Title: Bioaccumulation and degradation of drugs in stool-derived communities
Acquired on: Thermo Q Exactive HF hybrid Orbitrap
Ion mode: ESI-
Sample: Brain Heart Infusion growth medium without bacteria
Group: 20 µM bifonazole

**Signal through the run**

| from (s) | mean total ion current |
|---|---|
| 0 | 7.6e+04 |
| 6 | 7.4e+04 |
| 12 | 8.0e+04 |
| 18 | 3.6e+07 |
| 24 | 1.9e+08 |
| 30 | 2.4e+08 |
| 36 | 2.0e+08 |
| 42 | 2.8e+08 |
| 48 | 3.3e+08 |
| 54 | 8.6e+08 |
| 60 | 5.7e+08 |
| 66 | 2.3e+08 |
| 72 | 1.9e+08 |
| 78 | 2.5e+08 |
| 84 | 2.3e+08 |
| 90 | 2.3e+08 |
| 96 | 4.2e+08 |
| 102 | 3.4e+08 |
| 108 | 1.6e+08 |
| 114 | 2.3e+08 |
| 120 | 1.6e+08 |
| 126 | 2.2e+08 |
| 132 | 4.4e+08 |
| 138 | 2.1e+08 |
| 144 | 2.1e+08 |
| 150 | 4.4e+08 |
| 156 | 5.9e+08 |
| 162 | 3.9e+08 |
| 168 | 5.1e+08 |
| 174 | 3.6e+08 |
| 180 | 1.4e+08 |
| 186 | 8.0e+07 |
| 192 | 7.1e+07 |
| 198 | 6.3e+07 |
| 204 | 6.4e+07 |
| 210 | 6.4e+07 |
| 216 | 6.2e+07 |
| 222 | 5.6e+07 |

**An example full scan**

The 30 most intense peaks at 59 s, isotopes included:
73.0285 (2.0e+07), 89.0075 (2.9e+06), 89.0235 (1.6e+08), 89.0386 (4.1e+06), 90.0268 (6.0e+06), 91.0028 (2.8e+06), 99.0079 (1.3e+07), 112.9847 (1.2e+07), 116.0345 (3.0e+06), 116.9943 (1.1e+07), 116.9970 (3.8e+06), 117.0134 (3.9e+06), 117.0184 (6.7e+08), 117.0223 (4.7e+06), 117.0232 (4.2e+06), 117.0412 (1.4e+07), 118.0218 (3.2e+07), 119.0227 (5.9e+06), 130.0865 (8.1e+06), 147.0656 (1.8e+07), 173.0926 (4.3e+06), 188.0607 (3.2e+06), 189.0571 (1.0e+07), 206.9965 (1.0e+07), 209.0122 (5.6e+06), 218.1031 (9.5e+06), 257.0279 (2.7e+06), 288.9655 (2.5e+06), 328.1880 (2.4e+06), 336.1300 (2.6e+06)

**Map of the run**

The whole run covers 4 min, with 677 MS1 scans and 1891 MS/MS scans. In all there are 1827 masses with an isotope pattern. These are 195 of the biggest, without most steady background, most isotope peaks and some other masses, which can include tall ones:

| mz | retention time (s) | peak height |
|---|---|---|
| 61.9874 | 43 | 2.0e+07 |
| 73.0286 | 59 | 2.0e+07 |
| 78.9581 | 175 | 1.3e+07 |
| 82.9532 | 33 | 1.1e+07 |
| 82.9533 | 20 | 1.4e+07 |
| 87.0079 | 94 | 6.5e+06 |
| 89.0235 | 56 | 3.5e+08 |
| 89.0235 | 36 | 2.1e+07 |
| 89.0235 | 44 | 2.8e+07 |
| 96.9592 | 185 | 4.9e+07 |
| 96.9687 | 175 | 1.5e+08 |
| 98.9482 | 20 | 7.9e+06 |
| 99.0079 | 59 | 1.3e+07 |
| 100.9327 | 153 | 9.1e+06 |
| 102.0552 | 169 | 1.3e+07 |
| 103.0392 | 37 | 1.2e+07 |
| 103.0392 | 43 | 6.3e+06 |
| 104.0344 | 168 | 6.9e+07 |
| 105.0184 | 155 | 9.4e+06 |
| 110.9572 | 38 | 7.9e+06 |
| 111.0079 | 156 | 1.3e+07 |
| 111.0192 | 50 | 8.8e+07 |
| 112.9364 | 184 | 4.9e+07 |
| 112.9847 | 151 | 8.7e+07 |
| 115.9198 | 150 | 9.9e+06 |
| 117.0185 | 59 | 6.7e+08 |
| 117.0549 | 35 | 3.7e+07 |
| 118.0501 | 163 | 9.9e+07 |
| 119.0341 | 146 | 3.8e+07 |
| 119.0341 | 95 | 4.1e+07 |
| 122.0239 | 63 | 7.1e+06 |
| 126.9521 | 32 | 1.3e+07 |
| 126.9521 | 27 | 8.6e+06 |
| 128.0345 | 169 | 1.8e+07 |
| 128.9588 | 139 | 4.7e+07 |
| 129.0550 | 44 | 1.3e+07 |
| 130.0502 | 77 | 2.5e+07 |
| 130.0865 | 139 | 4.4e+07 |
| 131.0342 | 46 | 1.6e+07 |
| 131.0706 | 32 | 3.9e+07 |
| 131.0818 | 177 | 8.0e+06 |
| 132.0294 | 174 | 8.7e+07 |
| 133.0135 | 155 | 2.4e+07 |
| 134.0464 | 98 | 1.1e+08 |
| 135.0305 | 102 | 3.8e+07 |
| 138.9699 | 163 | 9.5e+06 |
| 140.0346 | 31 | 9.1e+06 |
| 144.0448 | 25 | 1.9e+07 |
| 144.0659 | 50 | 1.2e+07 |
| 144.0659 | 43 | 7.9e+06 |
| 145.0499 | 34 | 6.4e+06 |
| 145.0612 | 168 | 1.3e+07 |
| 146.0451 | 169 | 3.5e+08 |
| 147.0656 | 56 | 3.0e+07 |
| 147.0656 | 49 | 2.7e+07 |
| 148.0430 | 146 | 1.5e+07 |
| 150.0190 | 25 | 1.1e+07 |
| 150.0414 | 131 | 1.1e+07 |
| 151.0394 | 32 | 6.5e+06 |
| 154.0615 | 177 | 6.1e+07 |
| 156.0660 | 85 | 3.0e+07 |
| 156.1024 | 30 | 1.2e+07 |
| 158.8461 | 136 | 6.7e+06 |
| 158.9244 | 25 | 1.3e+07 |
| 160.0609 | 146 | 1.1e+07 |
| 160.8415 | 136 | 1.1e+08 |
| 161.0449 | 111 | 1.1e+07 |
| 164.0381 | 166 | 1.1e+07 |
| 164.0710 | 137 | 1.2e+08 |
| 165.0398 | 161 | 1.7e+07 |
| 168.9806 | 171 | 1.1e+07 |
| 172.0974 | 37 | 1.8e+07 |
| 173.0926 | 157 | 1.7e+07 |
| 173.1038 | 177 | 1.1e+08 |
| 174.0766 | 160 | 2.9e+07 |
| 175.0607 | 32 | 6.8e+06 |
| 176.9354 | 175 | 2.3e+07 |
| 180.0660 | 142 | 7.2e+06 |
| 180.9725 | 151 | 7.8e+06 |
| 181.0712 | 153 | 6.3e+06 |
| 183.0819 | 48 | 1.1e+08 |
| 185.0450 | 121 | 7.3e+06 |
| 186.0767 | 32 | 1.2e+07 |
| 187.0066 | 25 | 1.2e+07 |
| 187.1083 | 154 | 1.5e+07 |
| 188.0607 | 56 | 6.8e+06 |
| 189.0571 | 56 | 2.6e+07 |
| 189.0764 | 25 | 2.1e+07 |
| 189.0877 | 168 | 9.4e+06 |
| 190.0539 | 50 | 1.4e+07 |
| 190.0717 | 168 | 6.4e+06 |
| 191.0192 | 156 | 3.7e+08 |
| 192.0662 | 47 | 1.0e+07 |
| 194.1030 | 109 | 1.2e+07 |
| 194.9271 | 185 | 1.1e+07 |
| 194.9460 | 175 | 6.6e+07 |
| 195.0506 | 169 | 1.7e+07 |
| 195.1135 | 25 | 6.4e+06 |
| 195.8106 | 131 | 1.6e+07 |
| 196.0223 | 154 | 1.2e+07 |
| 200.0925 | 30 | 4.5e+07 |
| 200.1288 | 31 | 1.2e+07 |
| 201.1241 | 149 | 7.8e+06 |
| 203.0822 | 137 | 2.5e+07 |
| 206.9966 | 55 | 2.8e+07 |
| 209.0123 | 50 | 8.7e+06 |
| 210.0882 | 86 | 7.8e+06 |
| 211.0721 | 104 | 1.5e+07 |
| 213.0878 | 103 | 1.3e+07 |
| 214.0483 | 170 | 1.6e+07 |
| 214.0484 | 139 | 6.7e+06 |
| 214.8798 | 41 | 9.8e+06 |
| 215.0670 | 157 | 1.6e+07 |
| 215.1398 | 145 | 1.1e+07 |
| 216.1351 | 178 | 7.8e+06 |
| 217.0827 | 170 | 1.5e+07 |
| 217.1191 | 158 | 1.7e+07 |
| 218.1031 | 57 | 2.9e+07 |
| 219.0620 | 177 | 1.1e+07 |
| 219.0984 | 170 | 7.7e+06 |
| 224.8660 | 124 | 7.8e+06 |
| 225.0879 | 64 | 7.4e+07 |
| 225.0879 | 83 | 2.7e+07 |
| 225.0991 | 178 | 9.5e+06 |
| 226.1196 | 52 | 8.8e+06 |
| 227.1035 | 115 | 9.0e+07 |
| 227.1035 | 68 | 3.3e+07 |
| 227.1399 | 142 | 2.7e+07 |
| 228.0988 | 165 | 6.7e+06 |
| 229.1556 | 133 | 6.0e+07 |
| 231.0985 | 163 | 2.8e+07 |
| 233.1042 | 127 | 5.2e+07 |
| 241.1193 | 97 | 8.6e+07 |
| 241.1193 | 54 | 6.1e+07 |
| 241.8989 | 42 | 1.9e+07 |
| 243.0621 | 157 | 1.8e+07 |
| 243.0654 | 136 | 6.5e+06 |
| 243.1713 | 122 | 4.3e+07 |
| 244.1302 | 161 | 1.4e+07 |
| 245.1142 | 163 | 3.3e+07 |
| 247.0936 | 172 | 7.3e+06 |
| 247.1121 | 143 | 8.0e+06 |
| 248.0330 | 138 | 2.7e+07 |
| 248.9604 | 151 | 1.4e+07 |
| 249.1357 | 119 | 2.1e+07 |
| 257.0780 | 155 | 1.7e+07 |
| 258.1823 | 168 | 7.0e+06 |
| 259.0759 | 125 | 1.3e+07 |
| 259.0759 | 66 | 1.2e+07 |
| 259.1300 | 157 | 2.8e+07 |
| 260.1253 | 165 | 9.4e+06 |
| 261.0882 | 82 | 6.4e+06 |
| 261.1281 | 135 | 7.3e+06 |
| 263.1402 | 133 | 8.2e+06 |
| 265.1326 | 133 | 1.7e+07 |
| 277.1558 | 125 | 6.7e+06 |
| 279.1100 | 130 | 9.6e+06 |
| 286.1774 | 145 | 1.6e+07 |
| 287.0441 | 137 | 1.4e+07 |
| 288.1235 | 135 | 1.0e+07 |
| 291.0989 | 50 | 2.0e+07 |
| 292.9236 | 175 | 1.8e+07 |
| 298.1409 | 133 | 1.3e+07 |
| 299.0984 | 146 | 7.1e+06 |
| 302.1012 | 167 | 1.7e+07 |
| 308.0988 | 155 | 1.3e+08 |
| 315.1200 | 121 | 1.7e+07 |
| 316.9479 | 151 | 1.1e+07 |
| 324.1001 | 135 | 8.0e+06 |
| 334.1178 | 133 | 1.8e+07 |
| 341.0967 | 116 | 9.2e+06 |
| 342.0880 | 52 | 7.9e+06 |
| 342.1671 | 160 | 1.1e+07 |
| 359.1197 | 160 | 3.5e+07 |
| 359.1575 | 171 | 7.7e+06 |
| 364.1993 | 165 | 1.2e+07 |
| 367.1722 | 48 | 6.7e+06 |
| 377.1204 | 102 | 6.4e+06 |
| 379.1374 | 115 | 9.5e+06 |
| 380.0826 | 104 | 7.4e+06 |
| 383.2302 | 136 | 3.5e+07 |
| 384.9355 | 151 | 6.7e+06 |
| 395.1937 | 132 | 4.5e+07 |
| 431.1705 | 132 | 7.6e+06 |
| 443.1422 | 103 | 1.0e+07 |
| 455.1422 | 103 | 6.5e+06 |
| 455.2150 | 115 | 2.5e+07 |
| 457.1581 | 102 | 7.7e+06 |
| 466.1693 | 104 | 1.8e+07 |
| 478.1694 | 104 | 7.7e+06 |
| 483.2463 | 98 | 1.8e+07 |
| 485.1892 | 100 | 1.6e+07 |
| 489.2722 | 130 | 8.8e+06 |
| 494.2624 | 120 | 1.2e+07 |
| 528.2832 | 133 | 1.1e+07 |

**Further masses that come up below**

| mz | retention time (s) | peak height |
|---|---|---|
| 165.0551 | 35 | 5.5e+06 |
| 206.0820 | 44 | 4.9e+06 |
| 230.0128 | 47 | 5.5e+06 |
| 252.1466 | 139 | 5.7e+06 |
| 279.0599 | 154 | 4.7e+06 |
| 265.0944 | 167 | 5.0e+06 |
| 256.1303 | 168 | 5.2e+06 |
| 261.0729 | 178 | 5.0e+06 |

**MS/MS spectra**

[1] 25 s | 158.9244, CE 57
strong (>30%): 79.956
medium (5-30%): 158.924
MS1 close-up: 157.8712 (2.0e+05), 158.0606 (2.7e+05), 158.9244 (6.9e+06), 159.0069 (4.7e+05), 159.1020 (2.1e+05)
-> Tentatively (sulfodisulfanyl)methane, CSSS(=O)(=O)O (CH4O3S3, [M-H]-). This scan alone may not settle the call.
Possible structures for CH4O3S3 [M-H]- (probability):
  (sulfodisulfanyl)methane, CSSS(=O)(=O)O (69%)
  other (31%)

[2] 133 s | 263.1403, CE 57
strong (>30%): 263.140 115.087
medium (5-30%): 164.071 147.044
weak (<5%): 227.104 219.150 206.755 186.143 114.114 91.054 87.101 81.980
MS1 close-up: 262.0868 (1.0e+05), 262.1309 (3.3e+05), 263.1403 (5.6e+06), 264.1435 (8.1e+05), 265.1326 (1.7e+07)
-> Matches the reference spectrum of Valylphenylalanine. Formula C14H20N2O3, ion [M-H]-, structure CC(C)C(N)C(=O)NC(Cc1ccccc1)C(=O)O.
Peak assignments:
  91.054 C7H7- from *Cc1ccccc1
  115.087 C5H11N2O- from *NC(=O)C(N)C(C)C
  147.044 C9H7O2- from *C(Cc1ccccc1)C(=O)O
  164.071 C9H10NO2- from *NC(Cc1ccccc1)C(=O)O
  219.150 C13H19N2O- (loss of CO2)
  263.140 C14H19N2O3- (precursor)

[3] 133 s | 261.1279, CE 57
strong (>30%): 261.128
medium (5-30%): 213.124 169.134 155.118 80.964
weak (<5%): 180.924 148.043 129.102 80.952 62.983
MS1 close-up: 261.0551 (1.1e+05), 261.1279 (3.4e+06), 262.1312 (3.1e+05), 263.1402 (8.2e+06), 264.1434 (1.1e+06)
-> [M-H]- of C11H22N2O3S; a weak lead is Leu-met, CSCCC(NC(=O)C(N)CC(C)C)C(=O)O or something close to it. Likely class: Carboxylic acids and derivatives.
Peak assignments:
  80.964 HO3S-
  129.102 C6H13N2O-
  148.043 C5H10NO2S-
  155.118 C8H15N2O-
  169.134 C9H17N2O- (loss of C2H4O2S)
  213.124 C10H17N2O3- (loss of CH4S)
  261.128 C11H21N2O3S- (precursor)
Possible structures for C11H22N2O3S [M-H]- (probability):
  H-Ile-Met-OH, CCC(C)C(N)C(=O)NC(CCSC)C(=O)O (18%)
  Leu-met, CSCCC(NC(=O)C(N)CC(C)C)C(=O)O (18%)
  other (64%)

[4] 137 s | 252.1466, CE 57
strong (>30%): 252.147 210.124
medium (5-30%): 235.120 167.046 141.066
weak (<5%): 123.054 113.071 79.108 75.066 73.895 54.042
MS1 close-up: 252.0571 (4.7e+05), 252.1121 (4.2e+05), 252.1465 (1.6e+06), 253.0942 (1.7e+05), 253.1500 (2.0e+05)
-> [M-H]- of C11H19N5O2; a weak lead is Verpacamide A, NC(N)=NCCCC1NC(=O)C2CCCN2C1=O or something close to it. Likely class: Carboxylic acids and derivatives.
Peak assignments:
  141.066 C6H9N2O2-
  210.124 C10H16N3O2- (loss of CH2N2)
  235.120 C11H15N4O2- (loss of NH3)
  252.147 C11H18N5O2- (precursor)

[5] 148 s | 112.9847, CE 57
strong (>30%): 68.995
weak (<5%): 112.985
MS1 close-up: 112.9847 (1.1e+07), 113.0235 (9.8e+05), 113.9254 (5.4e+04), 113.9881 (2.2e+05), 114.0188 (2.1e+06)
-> Likely Trifluoroacetic acid, O=C(O)C(F)(F)F (C2HF3O2, [M-H]-).
Peak assignments:
  68.995 CF3- (loss of CO2)
  112.985 C2F3O2- (precursor)
Possible structures for C2HF3O2 [M-H]- (probability):
  Trifluoroacetic acid, O=C(O)C(F)(F)F (82%)
  other (18%)

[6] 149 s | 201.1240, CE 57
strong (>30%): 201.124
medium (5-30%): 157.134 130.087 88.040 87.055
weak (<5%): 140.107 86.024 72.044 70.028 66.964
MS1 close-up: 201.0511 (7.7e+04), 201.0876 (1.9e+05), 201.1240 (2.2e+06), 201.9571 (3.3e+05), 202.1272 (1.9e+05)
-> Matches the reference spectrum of Ala-Leu. Formula C9H18N2O3, ion [M-H]-, structure CC(C)CC(NC(=O)C(C)N)C(=O)O. The spectrum does not separate it from Ala-Ile (CCC(C)C(NC(=O)C(C)N)C(=O)O).
Peak assignments:
  70.028 C3H4NO-
  87.055 C3H7N2O-
  130.087 C6H12NO2- (loss of C3H5NO)
  140.107 C8H14NO- (loss of CH3NO2)
  157.134 C8H17N2O- (loss of CO2)
  201.124 C9H17N2O3- (precursor)

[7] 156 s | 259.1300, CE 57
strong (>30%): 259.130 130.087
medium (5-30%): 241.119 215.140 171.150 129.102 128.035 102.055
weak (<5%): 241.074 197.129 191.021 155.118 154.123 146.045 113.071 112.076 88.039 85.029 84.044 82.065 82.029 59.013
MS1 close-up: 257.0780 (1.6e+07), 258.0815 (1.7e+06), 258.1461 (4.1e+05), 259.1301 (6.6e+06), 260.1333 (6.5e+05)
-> [M-H]- of C11H20N2O5; a weak lead is Leu-Glu, CC(C)CC(N)C(=O)NC(CCC(=O)O)C(=O)O or something close to it.
Peak assignments:
  84.044 C4H6NO-
  88.039 C3H6NO2-
  102.055 C4H8NO2-
  128.035 C5H6NO3-
  129.102 C6H13N2O-
  130.087 C6H12NO2-
  146.045 C5H8NO4-
  154.123 C9H16NO-
  171.150 C9H19N2O- (loss of C2O4)
  197.129 C10H17N2O2- (loss of CH2O3)
  215.140 C10H19N2O3- (loss of CO2)
  241.119 C11H17N2O4- (loss of H2O)
  259.130 C11H19N2O5- (precursor)
Possible structures for C11H20N2O5 [M-H]- (probability):
  Leu-Glu, CC(C)CC(N)C(=O)NC(CCC(=O)O)C(=O)O (10%)
  Isoleucylglutamate, CCC(C)C(N)C(=O)NC(CCC(=O)O)C(=O)O (7%)
  other (83%)

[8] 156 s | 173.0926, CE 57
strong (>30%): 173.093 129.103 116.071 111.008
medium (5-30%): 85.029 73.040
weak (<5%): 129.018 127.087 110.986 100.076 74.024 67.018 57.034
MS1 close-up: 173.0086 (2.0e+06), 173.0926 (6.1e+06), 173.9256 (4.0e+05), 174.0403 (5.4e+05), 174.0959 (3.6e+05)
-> [M-H]- of C7H14N2O3; a weak lead is Gly-Val, CC(C)C(NC(=O)CN)C(=O)O or something close to it.
Peak assignments:
  57.034 C3H5O-
  73.040 C2H5N2O-
  74.024 C2H4NO2- (loss of C5H9NO)
  85.029 C4H5O2- (loss of C3H8N2O)
  116.071 C5H10NO2- (loss of C2H3NO)
  129.103 C6H13N2O- (loss of CO2)
  173.093 C7H13N2O3- (precursor)

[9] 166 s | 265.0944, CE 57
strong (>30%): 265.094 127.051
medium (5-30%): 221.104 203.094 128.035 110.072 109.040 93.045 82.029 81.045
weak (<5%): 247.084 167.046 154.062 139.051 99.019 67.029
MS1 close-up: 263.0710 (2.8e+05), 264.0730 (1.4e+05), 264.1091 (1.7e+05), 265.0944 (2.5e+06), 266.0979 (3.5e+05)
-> Likely O=C1CCC(C(=O)NC(Cc2cnc[nH]2)C(=O)O)N1 or a close isomer (C11H14N4O4, [M-H]-).
Peak assignments:
  67.029 C3H3N2-
  81.045 C4H5N2-
  82.029 C4H4NO-
  93.045 C5H5N2-
  99.019 C3H3N2O2-
  109.040 C5H5N2O-
  110.072 C5H8N3-
  127.051 C5H7N2O2-
  128.035 C5H6NO3-
  139.051 C6H7N2O2-
  154.062 C6H8N3O2-
  167.046 C7H7N2O3- (loss of C4H6N2O)
  203.094 C10H11N4O- (loss of CH2O3)
  221.104 C10H13N4O2- (loss of CO2)
  265.094 C11H13N4O4- (precursor)

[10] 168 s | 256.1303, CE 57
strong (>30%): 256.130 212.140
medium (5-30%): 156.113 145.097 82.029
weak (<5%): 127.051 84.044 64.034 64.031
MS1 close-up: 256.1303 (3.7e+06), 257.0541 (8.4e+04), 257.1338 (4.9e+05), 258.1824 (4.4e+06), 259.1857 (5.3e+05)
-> Likely PyroGlu-Lys, NCCCCC(NC(=O)C1CCC(=O)N1)C(=O)O or a close isomer (C11H19N3O4, [M-H]-).
Peak assignments:
  82.029 C4H4NO-
  84.044 C4H6NO-
  127.051 C5H7N2O2-
  145.097 C6H13N2O2-
  156.113 C7H14N3O-
  212.140 C10H18N3O2- (loss of CO2)
  256.130 C11H18N3O4- (precursor)

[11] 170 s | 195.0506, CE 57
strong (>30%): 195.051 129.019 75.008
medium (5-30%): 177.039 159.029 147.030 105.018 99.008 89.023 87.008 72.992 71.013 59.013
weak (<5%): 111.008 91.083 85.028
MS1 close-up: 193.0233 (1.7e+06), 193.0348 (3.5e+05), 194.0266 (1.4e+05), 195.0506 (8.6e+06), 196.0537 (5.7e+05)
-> Formula C6H12O7, ion [M-H]-. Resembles Gluconic acid (O=C(O)C(O)C(O)C(O)C(O)CO) but not peak for peak; possibly an isomer.
Peak assignments:
  59.013 C2H3O2-
  71.013 C3H3O2-
  72.992 C2HO3-
  75.008 C2H3O3-
  85.028 C4H5O2-
  87.008 C3H3O3-
  89.023 C3H5O3-
  99.008 C4H3O3-
  129.019 C5H5O4-
  159.029 C6H7O5- (loss of 2 H2O)
  177.039 C6H9O6- (loss of H2O)
  195.051 C6H11O7- (precursor)

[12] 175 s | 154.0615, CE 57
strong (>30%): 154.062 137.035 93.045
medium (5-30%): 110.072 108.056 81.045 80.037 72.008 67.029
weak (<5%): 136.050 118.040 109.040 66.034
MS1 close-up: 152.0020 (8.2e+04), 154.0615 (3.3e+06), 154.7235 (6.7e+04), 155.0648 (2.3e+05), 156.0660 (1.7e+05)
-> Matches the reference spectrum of histidine. Formula C6H9N3O2, ion [M-H]-, structure NC(Cc1cnc[nH]1)C(=O)O.
Peak assignments:
  66.034 C4H4N- (loss of C2H4N2O2)
  67.029 C3H3N2- (loss of C3H5NO2)
  72.008 C2H2NO2- (loss of C4H6N2)
  81.045 C4H5N2- from *Cc1cnc[nH]1
  93.045 C5H5N2- (loss of CH3NO2)
  108.056 C5H6N3- (loss of CH2O2)
  109.040 C5H5N2O- (loss of CH3NO)
  110.072 C5H8N3- (loss of CO2)
  118.040 C6H4N3- (loss of 2 H2O)
  136.050 C6H6N3O- (loss of H2O)
  137.035 C6H5N2O2- (loss of NH3)
  154.062 C6H8N3O2- (precursor)

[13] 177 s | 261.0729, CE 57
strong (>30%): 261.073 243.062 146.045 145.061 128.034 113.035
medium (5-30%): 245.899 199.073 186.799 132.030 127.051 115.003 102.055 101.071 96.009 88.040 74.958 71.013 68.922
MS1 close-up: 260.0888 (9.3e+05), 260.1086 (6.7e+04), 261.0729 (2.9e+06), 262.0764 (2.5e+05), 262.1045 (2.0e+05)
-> [M-H]- of C9H14N2O7; a weak lead is Asp-Glu, NC(CC(=O)O)C(=O)NC(CCC(=O)O)C(=O)O or something close to it.
Peak assignments:
  71.013 C3H3O2-
  88.040 C3H6NO2-
  96.009 C4H2NO2-
  101.071 C4H9N2O-
  102.055 C4H8NO2-
  113.035 C4H5N2O2-
  115.003 C4H3O4-
  127.051 C5H7N2O2-
  128.034 C5H6NO3-
  132.030 C4H6NO4-
  145.061 C5H9N2O3-
  146.045 C5H8NO4-
  261.073 C9H13N2O7- (precursor)

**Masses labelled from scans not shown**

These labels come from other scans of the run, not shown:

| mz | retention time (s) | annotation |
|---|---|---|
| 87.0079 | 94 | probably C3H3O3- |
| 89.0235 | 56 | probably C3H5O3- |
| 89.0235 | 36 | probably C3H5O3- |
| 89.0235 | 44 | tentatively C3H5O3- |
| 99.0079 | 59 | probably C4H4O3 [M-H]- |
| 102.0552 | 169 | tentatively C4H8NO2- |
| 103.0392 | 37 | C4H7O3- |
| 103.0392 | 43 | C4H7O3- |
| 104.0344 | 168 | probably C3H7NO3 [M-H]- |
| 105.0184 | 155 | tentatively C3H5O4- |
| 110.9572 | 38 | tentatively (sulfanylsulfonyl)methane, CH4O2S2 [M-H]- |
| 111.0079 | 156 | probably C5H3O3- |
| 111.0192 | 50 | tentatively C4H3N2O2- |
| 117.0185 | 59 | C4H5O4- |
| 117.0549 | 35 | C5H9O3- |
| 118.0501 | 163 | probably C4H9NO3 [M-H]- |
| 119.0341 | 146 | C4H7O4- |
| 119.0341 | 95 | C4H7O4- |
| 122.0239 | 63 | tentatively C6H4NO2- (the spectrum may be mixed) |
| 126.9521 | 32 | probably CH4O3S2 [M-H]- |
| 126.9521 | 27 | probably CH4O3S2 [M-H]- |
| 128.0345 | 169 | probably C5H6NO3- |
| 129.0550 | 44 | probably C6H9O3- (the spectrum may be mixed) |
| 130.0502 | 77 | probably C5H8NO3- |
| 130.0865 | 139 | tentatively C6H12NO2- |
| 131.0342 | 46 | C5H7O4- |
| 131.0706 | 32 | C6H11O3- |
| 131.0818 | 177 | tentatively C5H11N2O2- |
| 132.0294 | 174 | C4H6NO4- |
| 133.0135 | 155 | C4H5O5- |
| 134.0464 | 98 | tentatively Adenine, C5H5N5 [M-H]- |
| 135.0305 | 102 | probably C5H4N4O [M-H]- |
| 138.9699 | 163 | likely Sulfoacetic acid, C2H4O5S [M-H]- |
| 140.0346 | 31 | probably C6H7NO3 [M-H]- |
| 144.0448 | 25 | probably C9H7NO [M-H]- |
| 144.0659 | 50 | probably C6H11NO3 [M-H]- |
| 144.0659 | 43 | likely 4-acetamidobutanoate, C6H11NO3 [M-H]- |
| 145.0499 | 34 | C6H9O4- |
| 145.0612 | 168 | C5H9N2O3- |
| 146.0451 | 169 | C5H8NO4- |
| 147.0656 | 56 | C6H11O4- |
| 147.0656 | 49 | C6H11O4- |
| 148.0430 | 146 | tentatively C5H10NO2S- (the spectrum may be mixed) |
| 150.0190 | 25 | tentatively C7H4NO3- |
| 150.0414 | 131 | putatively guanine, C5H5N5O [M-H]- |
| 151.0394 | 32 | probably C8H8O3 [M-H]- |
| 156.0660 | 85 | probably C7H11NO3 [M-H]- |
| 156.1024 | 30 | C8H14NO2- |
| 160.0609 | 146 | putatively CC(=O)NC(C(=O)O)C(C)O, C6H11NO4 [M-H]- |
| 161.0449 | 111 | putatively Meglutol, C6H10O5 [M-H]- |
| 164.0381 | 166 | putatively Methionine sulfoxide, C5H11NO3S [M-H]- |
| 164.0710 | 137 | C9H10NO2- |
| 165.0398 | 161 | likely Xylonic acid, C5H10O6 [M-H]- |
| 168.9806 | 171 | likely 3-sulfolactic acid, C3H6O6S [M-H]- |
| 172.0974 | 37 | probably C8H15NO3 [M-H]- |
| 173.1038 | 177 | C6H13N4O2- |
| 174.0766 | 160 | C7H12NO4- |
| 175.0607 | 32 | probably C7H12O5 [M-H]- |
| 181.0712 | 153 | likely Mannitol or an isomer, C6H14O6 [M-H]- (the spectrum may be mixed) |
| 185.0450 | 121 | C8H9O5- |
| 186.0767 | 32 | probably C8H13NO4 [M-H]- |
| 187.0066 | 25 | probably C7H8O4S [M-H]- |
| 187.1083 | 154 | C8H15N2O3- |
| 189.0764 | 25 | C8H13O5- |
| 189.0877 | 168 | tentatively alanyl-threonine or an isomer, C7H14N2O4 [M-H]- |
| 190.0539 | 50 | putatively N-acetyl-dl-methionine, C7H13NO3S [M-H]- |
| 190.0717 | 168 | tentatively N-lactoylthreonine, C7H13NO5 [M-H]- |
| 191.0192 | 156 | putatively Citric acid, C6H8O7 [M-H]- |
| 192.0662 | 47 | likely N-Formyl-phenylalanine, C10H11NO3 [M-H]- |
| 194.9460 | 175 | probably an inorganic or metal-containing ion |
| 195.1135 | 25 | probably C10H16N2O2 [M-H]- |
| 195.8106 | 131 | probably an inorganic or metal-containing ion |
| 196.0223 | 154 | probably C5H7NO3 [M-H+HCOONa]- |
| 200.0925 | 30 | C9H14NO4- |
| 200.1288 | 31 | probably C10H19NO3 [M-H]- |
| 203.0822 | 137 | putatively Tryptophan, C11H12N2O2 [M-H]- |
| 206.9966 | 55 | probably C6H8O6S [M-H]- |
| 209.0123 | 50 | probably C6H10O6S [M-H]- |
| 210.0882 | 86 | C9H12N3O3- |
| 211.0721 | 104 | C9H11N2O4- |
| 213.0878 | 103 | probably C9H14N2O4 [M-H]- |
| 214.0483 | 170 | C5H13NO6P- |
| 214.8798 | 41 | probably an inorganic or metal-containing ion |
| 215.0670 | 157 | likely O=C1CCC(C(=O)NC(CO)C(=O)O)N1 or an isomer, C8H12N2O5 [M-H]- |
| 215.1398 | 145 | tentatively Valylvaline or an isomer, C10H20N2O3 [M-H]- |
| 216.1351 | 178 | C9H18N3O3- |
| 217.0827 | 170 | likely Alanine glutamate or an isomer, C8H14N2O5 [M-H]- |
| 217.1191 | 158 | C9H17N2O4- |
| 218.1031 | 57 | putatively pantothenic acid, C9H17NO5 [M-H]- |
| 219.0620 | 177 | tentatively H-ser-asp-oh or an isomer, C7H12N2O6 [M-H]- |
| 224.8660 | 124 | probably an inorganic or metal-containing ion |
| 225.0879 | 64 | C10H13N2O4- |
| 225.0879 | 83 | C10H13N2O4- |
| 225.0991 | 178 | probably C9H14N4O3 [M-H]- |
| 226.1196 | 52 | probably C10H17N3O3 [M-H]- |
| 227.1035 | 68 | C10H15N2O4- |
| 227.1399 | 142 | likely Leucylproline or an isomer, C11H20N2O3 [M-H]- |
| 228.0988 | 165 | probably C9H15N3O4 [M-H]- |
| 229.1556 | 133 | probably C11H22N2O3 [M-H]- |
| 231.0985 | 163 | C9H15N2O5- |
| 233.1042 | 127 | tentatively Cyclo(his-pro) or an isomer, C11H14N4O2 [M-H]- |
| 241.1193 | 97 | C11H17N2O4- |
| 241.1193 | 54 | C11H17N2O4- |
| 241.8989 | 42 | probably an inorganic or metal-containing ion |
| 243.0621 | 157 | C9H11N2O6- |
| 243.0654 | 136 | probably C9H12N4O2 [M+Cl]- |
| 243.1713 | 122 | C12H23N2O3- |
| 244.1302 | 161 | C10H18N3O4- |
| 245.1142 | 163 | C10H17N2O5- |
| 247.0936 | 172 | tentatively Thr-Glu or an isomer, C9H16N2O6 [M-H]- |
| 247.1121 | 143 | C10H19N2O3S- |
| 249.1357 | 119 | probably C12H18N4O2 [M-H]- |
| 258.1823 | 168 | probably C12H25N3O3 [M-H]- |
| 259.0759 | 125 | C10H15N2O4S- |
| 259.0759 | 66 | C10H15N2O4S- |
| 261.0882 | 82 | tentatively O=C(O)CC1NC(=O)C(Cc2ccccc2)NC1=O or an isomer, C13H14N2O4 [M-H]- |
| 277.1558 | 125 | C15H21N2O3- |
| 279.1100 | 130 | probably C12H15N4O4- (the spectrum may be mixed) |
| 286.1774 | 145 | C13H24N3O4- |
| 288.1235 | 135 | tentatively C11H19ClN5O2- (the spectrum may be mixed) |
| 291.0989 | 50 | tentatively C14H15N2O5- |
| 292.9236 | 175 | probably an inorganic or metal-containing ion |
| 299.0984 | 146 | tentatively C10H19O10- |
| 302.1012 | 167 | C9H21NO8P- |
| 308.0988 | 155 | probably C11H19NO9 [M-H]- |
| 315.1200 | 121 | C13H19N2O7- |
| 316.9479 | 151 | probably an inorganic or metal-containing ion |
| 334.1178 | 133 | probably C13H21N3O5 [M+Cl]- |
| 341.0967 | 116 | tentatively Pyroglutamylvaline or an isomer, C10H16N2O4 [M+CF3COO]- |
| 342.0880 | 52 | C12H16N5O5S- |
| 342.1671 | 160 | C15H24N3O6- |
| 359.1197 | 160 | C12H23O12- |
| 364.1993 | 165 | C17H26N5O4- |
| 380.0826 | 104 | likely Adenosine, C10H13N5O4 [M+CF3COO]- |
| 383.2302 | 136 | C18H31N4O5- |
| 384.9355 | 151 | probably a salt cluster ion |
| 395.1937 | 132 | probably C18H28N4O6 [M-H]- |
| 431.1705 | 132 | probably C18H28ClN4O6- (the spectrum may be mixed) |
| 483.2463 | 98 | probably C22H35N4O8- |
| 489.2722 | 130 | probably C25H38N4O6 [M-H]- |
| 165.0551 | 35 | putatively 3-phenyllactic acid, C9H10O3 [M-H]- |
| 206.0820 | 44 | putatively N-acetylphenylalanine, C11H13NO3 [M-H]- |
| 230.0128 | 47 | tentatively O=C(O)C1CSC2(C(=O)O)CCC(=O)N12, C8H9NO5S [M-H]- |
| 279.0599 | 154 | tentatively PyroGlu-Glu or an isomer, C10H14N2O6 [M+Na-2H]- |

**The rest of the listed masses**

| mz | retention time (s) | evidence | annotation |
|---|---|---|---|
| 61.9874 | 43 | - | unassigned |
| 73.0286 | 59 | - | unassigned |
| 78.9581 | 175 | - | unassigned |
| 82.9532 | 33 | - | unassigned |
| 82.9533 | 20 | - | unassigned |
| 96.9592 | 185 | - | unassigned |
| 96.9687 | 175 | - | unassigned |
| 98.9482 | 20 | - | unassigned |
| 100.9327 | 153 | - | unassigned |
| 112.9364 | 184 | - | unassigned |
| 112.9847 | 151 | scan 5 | likely Trifluoroacetic acid, C2HF3O2 [M-H]-, usually a lab contaminant |
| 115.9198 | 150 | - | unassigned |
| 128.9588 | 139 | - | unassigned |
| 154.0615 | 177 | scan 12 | putatively histidine, C6H9N3O2 [M-H]- |
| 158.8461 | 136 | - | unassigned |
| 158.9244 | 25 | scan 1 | tentatively (sulfodisulfanyl)methane, CH4O3S3 [M-H]- |
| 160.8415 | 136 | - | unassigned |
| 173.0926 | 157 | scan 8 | tentatively Gly-Val or an isomer, C7H14N2O3 [M-H]- |
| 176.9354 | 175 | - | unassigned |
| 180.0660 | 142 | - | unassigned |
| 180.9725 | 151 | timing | probably [M-H+HCOONa]- of the molecule that gives 112.9847 (likely Trifluoroacetic acid), usually a lab contaminant |
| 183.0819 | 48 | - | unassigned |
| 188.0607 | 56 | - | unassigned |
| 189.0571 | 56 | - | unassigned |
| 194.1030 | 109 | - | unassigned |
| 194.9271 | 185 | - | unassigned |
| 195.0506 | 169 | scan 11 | tentatively Gluconic acid or an isomer, C6H12O7 [M-H]- |
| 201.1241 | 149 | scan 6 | putatively Ala-Leu or an isomer, C9H18N2O3 [M-H]- |
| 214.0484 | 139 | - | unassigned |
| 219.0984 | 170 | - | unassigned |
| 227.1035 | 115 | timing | probably [M-H]- of the molecule that gives 341.0967 (tentatively Pyroglutamylvaline or an isomer) |
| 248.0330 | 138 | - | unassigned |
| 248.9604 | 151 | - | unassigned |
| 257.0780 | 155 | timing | probably [M-H]- of the molecule that gives 279.0599 (tentatively PyroGlu-Glu or an isomer) |
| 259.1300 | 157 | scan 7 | tentatively Leu-Glu or an isomer, C11H20N2O5 [M-H]- |
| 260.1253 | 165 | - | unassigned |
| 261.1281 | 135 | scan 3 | tentatively Leu-met or an isomer, C11H22N2O3S [M-H]- |
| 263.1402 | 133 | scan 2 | putatively Valylphenylalanine, C14H20N2O3 [M-H]- |
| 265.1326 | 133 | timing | probably [M+Cl]- of the molecule that gives 229.1556 (C11H22N2O3) |
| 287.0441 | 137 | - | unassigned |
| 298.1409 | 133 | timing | probably [M-H]- of the molecule that gives 334.1178 (C13H21N3O5) |
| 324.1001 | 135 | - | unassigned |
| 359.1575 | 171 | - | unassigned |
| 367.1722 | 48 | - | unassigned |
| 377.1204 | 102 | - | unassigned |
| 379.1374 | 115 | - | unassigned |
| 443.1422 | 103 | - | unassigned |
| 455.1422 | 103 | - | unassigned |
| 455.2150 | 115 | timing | probably [2M-H]- of the molecule that gives 341.0967 (tentatively Pyroglutamylvaline or an isomer) |
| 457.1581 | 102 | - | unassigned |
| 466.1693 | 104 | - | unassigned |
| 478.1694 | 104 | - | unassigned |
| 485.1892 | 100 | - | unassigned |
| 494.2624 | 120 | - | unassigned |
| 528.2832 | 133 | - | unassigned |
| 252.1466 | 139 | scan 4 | tentatively Verpacamide A or an isomer, C11H19N5O2 [M-H]- |
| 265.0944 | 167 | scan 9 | likely O=C1CCC(C(=O)NC(Cc2cnc[nH]2)C(=O)O)N1 or an isomer, C11H14N4O4 [M-H]- |
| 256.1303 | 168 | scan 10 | likely PyroGlu-Lys or an isomer, C11H19N3O4 [M-H]- |
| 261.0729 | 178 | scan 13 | tentatively Asp-Glu or an isomer, C9H14N2O7 [M-H]- |

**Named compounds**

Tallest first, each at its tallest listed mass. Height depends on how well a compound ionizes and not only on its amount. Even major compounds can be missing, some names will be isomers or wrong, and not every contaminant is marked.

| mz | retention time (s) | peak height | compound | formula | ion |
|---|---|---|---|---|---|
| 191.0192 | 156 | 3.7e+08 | putatively Citric acid | C6H8O7 | [M-H]- |
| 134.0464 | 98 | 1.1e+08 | tentatively Adenine | C5H5N5 | [M-H]- |
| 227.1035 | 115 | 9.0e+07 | tentatively Pyroglutamylvaline or an isomer | C10H16N2O4 | probably [M-H]- |
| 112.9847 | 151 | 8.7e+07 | likely Trifluoroacetic acid, usually a lab contaminant | C2HF3O2 | [M-H]- |
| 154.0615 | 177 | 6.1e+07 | putatively histidine | C6H9N3O2 | [M-H]- |
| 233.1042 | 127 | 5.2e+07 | tentatively Cyclo(his-pro) or an isomer | C11H14N4O2 | [M-H]- |
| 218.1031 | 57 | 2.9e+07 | putatively pantothenic acid | C9H17NO5 | [M-H]- |
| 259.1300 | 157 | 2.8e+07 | tentatively Leu-Glu or an isomer | C11H20N2O5 | [M-H]- |
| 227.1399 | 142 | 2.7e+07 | likely Leucylproline or an isomer | C11H20N2O3 | [M-H]- |
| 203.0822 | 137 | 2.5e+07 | putatively Tryptophan | C11H12N2O2 | [M-H]- |
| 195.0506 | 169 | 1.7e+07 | tentatively Gluconic acid or an isomer | C6H12O7 | [M-H]- |
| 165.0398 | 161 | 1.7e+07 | likely Xylonic acid | C5H10O6 | [M-H]- |
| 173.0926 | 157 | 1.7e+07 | tentatively Gly-Val or an isomer | C7H14N2O3 | [M-H]- |
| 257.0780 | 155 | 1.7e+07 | tentatively PyroGlu-Glu or an isomer | C10H14N2O6 | probably [M-H]- |
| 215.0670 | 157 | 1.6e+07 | likely O=C1CCC(C(=O)NC(CO)C(=O)O)N1 or an isomer | C8H12N2O5 | [M-H]- |
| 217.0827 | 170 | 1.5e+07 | likely Alanine glutamate or an isomer | C8H14N2O5 | [M-H]- |
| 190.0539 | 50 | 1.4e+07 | putatively N-acetyl-dl-methionine | C7H13NO3S | [M-H]- |
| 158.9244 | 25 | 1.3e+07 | tentatively (sulfodisulfanyl)methane | CH4O3S3 | [M-H]- |
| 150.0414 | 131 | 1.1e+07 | putatively guanine | C5H5N5O | [M-H]- |
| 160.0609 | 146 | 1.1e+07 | putatively CC(=O)NC(C(=O)O)C(C)O | C6H11NO4 | [M-H]- |
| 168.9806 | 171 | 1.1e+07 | likely 3-sulfolactic acid | C3H6O6S | [M-H]- |
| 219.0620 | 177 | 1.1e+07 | tentatively H-ser-asp-oh or an isomer | C7H12N2O6 | [M-H]- |
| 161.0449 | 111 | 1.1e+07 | putatively Meglutol | C6H10O5 | [M-H]- |
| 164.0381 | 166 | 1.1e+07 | putatively Methionine sulfoxide | C5H11NO3S | [M-H]- |
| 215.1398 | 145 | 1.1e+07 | tentatively Valylvaline or an isomer | C10H20N2O3 | [M-H]- |
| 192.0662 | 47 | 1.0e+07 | likely N-Formyl-phenylalanine | C10H11NO3 | [M-H]- |
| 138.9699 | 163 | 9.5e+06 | likely Sulfoacetic acid | C2H4O5S | [M-H]- |
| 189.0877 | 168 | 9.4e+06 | tentatively alanyl-threonine or an isomer | C7H14N2O4 | [M-H]- |
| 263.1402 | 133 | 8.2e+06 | putatively Valylphenylalanine | C14H20N2O3 | [M-H]- |
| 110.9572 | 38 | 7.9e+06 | tentatively (sulfanylsulfonyl)methane | CH4O2S2 | [M-H]- |
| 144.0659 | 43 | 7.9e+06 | likely 4-acetamidobutanoate | C6H11NO3 | [M-H]- |
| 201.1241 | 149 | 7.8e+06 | putatively Ala-Leu or an isomer | C9H18N2O3 | [M-H]- |
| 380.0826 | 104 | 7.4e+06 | likely Adenosine | C10H13N5O4 | [M+CF3COO]- |
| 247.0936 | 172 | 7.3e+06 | tentatively Thr-Glu or an isomer | C9H16N2O6 | [M-H]- |
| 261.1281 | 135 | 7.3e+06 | tentatively Leu-met or an isomer | C11H22N2O3S | [M-H]- |
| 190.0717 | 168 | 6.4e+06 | tentatively N-lactoylthreonine | C7H13NO5 | [M-H]- |
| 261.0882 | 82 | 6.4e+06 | tentatively O=C(O)CC1NC(=O)C(Cc2ccccc2)NC1=O or an isomer | C13H14N2O4 | [M-H]- |
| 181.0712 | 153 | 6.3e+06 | likely Mannitol or an isomer (the spectrum may be mixed) | C6H14O6 | [M-H]- |
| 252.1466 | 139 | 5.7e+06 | tentatively Verpacamide A or an isomer | C11H19N5O2 | [M-H]- |
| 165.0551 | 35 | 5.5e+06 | putatively 3-phenyllactic acid | C9H10O3 | [M-H]- |
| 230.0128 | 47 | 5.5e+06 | tentatively O=C(O)C1CSC2(C(=O)O)CCC(=O)N12 | C8H9NO5S | [M-H]- |
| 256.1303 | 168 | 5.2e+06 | likely PyroGlu-Lys or an isomer | C11H19N3O4 | [M-H]- |
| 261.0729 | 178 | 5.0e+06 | tentatively Asp-Glu or an isomer | C9H14N2O7 | [M-H]- |
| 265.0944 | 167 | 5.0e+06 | likely O=C1CCC(C(=O)NC(Cc2cnc[nH]2)C(=O)O)N1 or an isomer | C11H14N4O4 | [M-H]- |
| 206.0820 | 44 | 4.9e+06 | putatively N-acetylphenylalanine | C11H13NO3 | [M-H]- |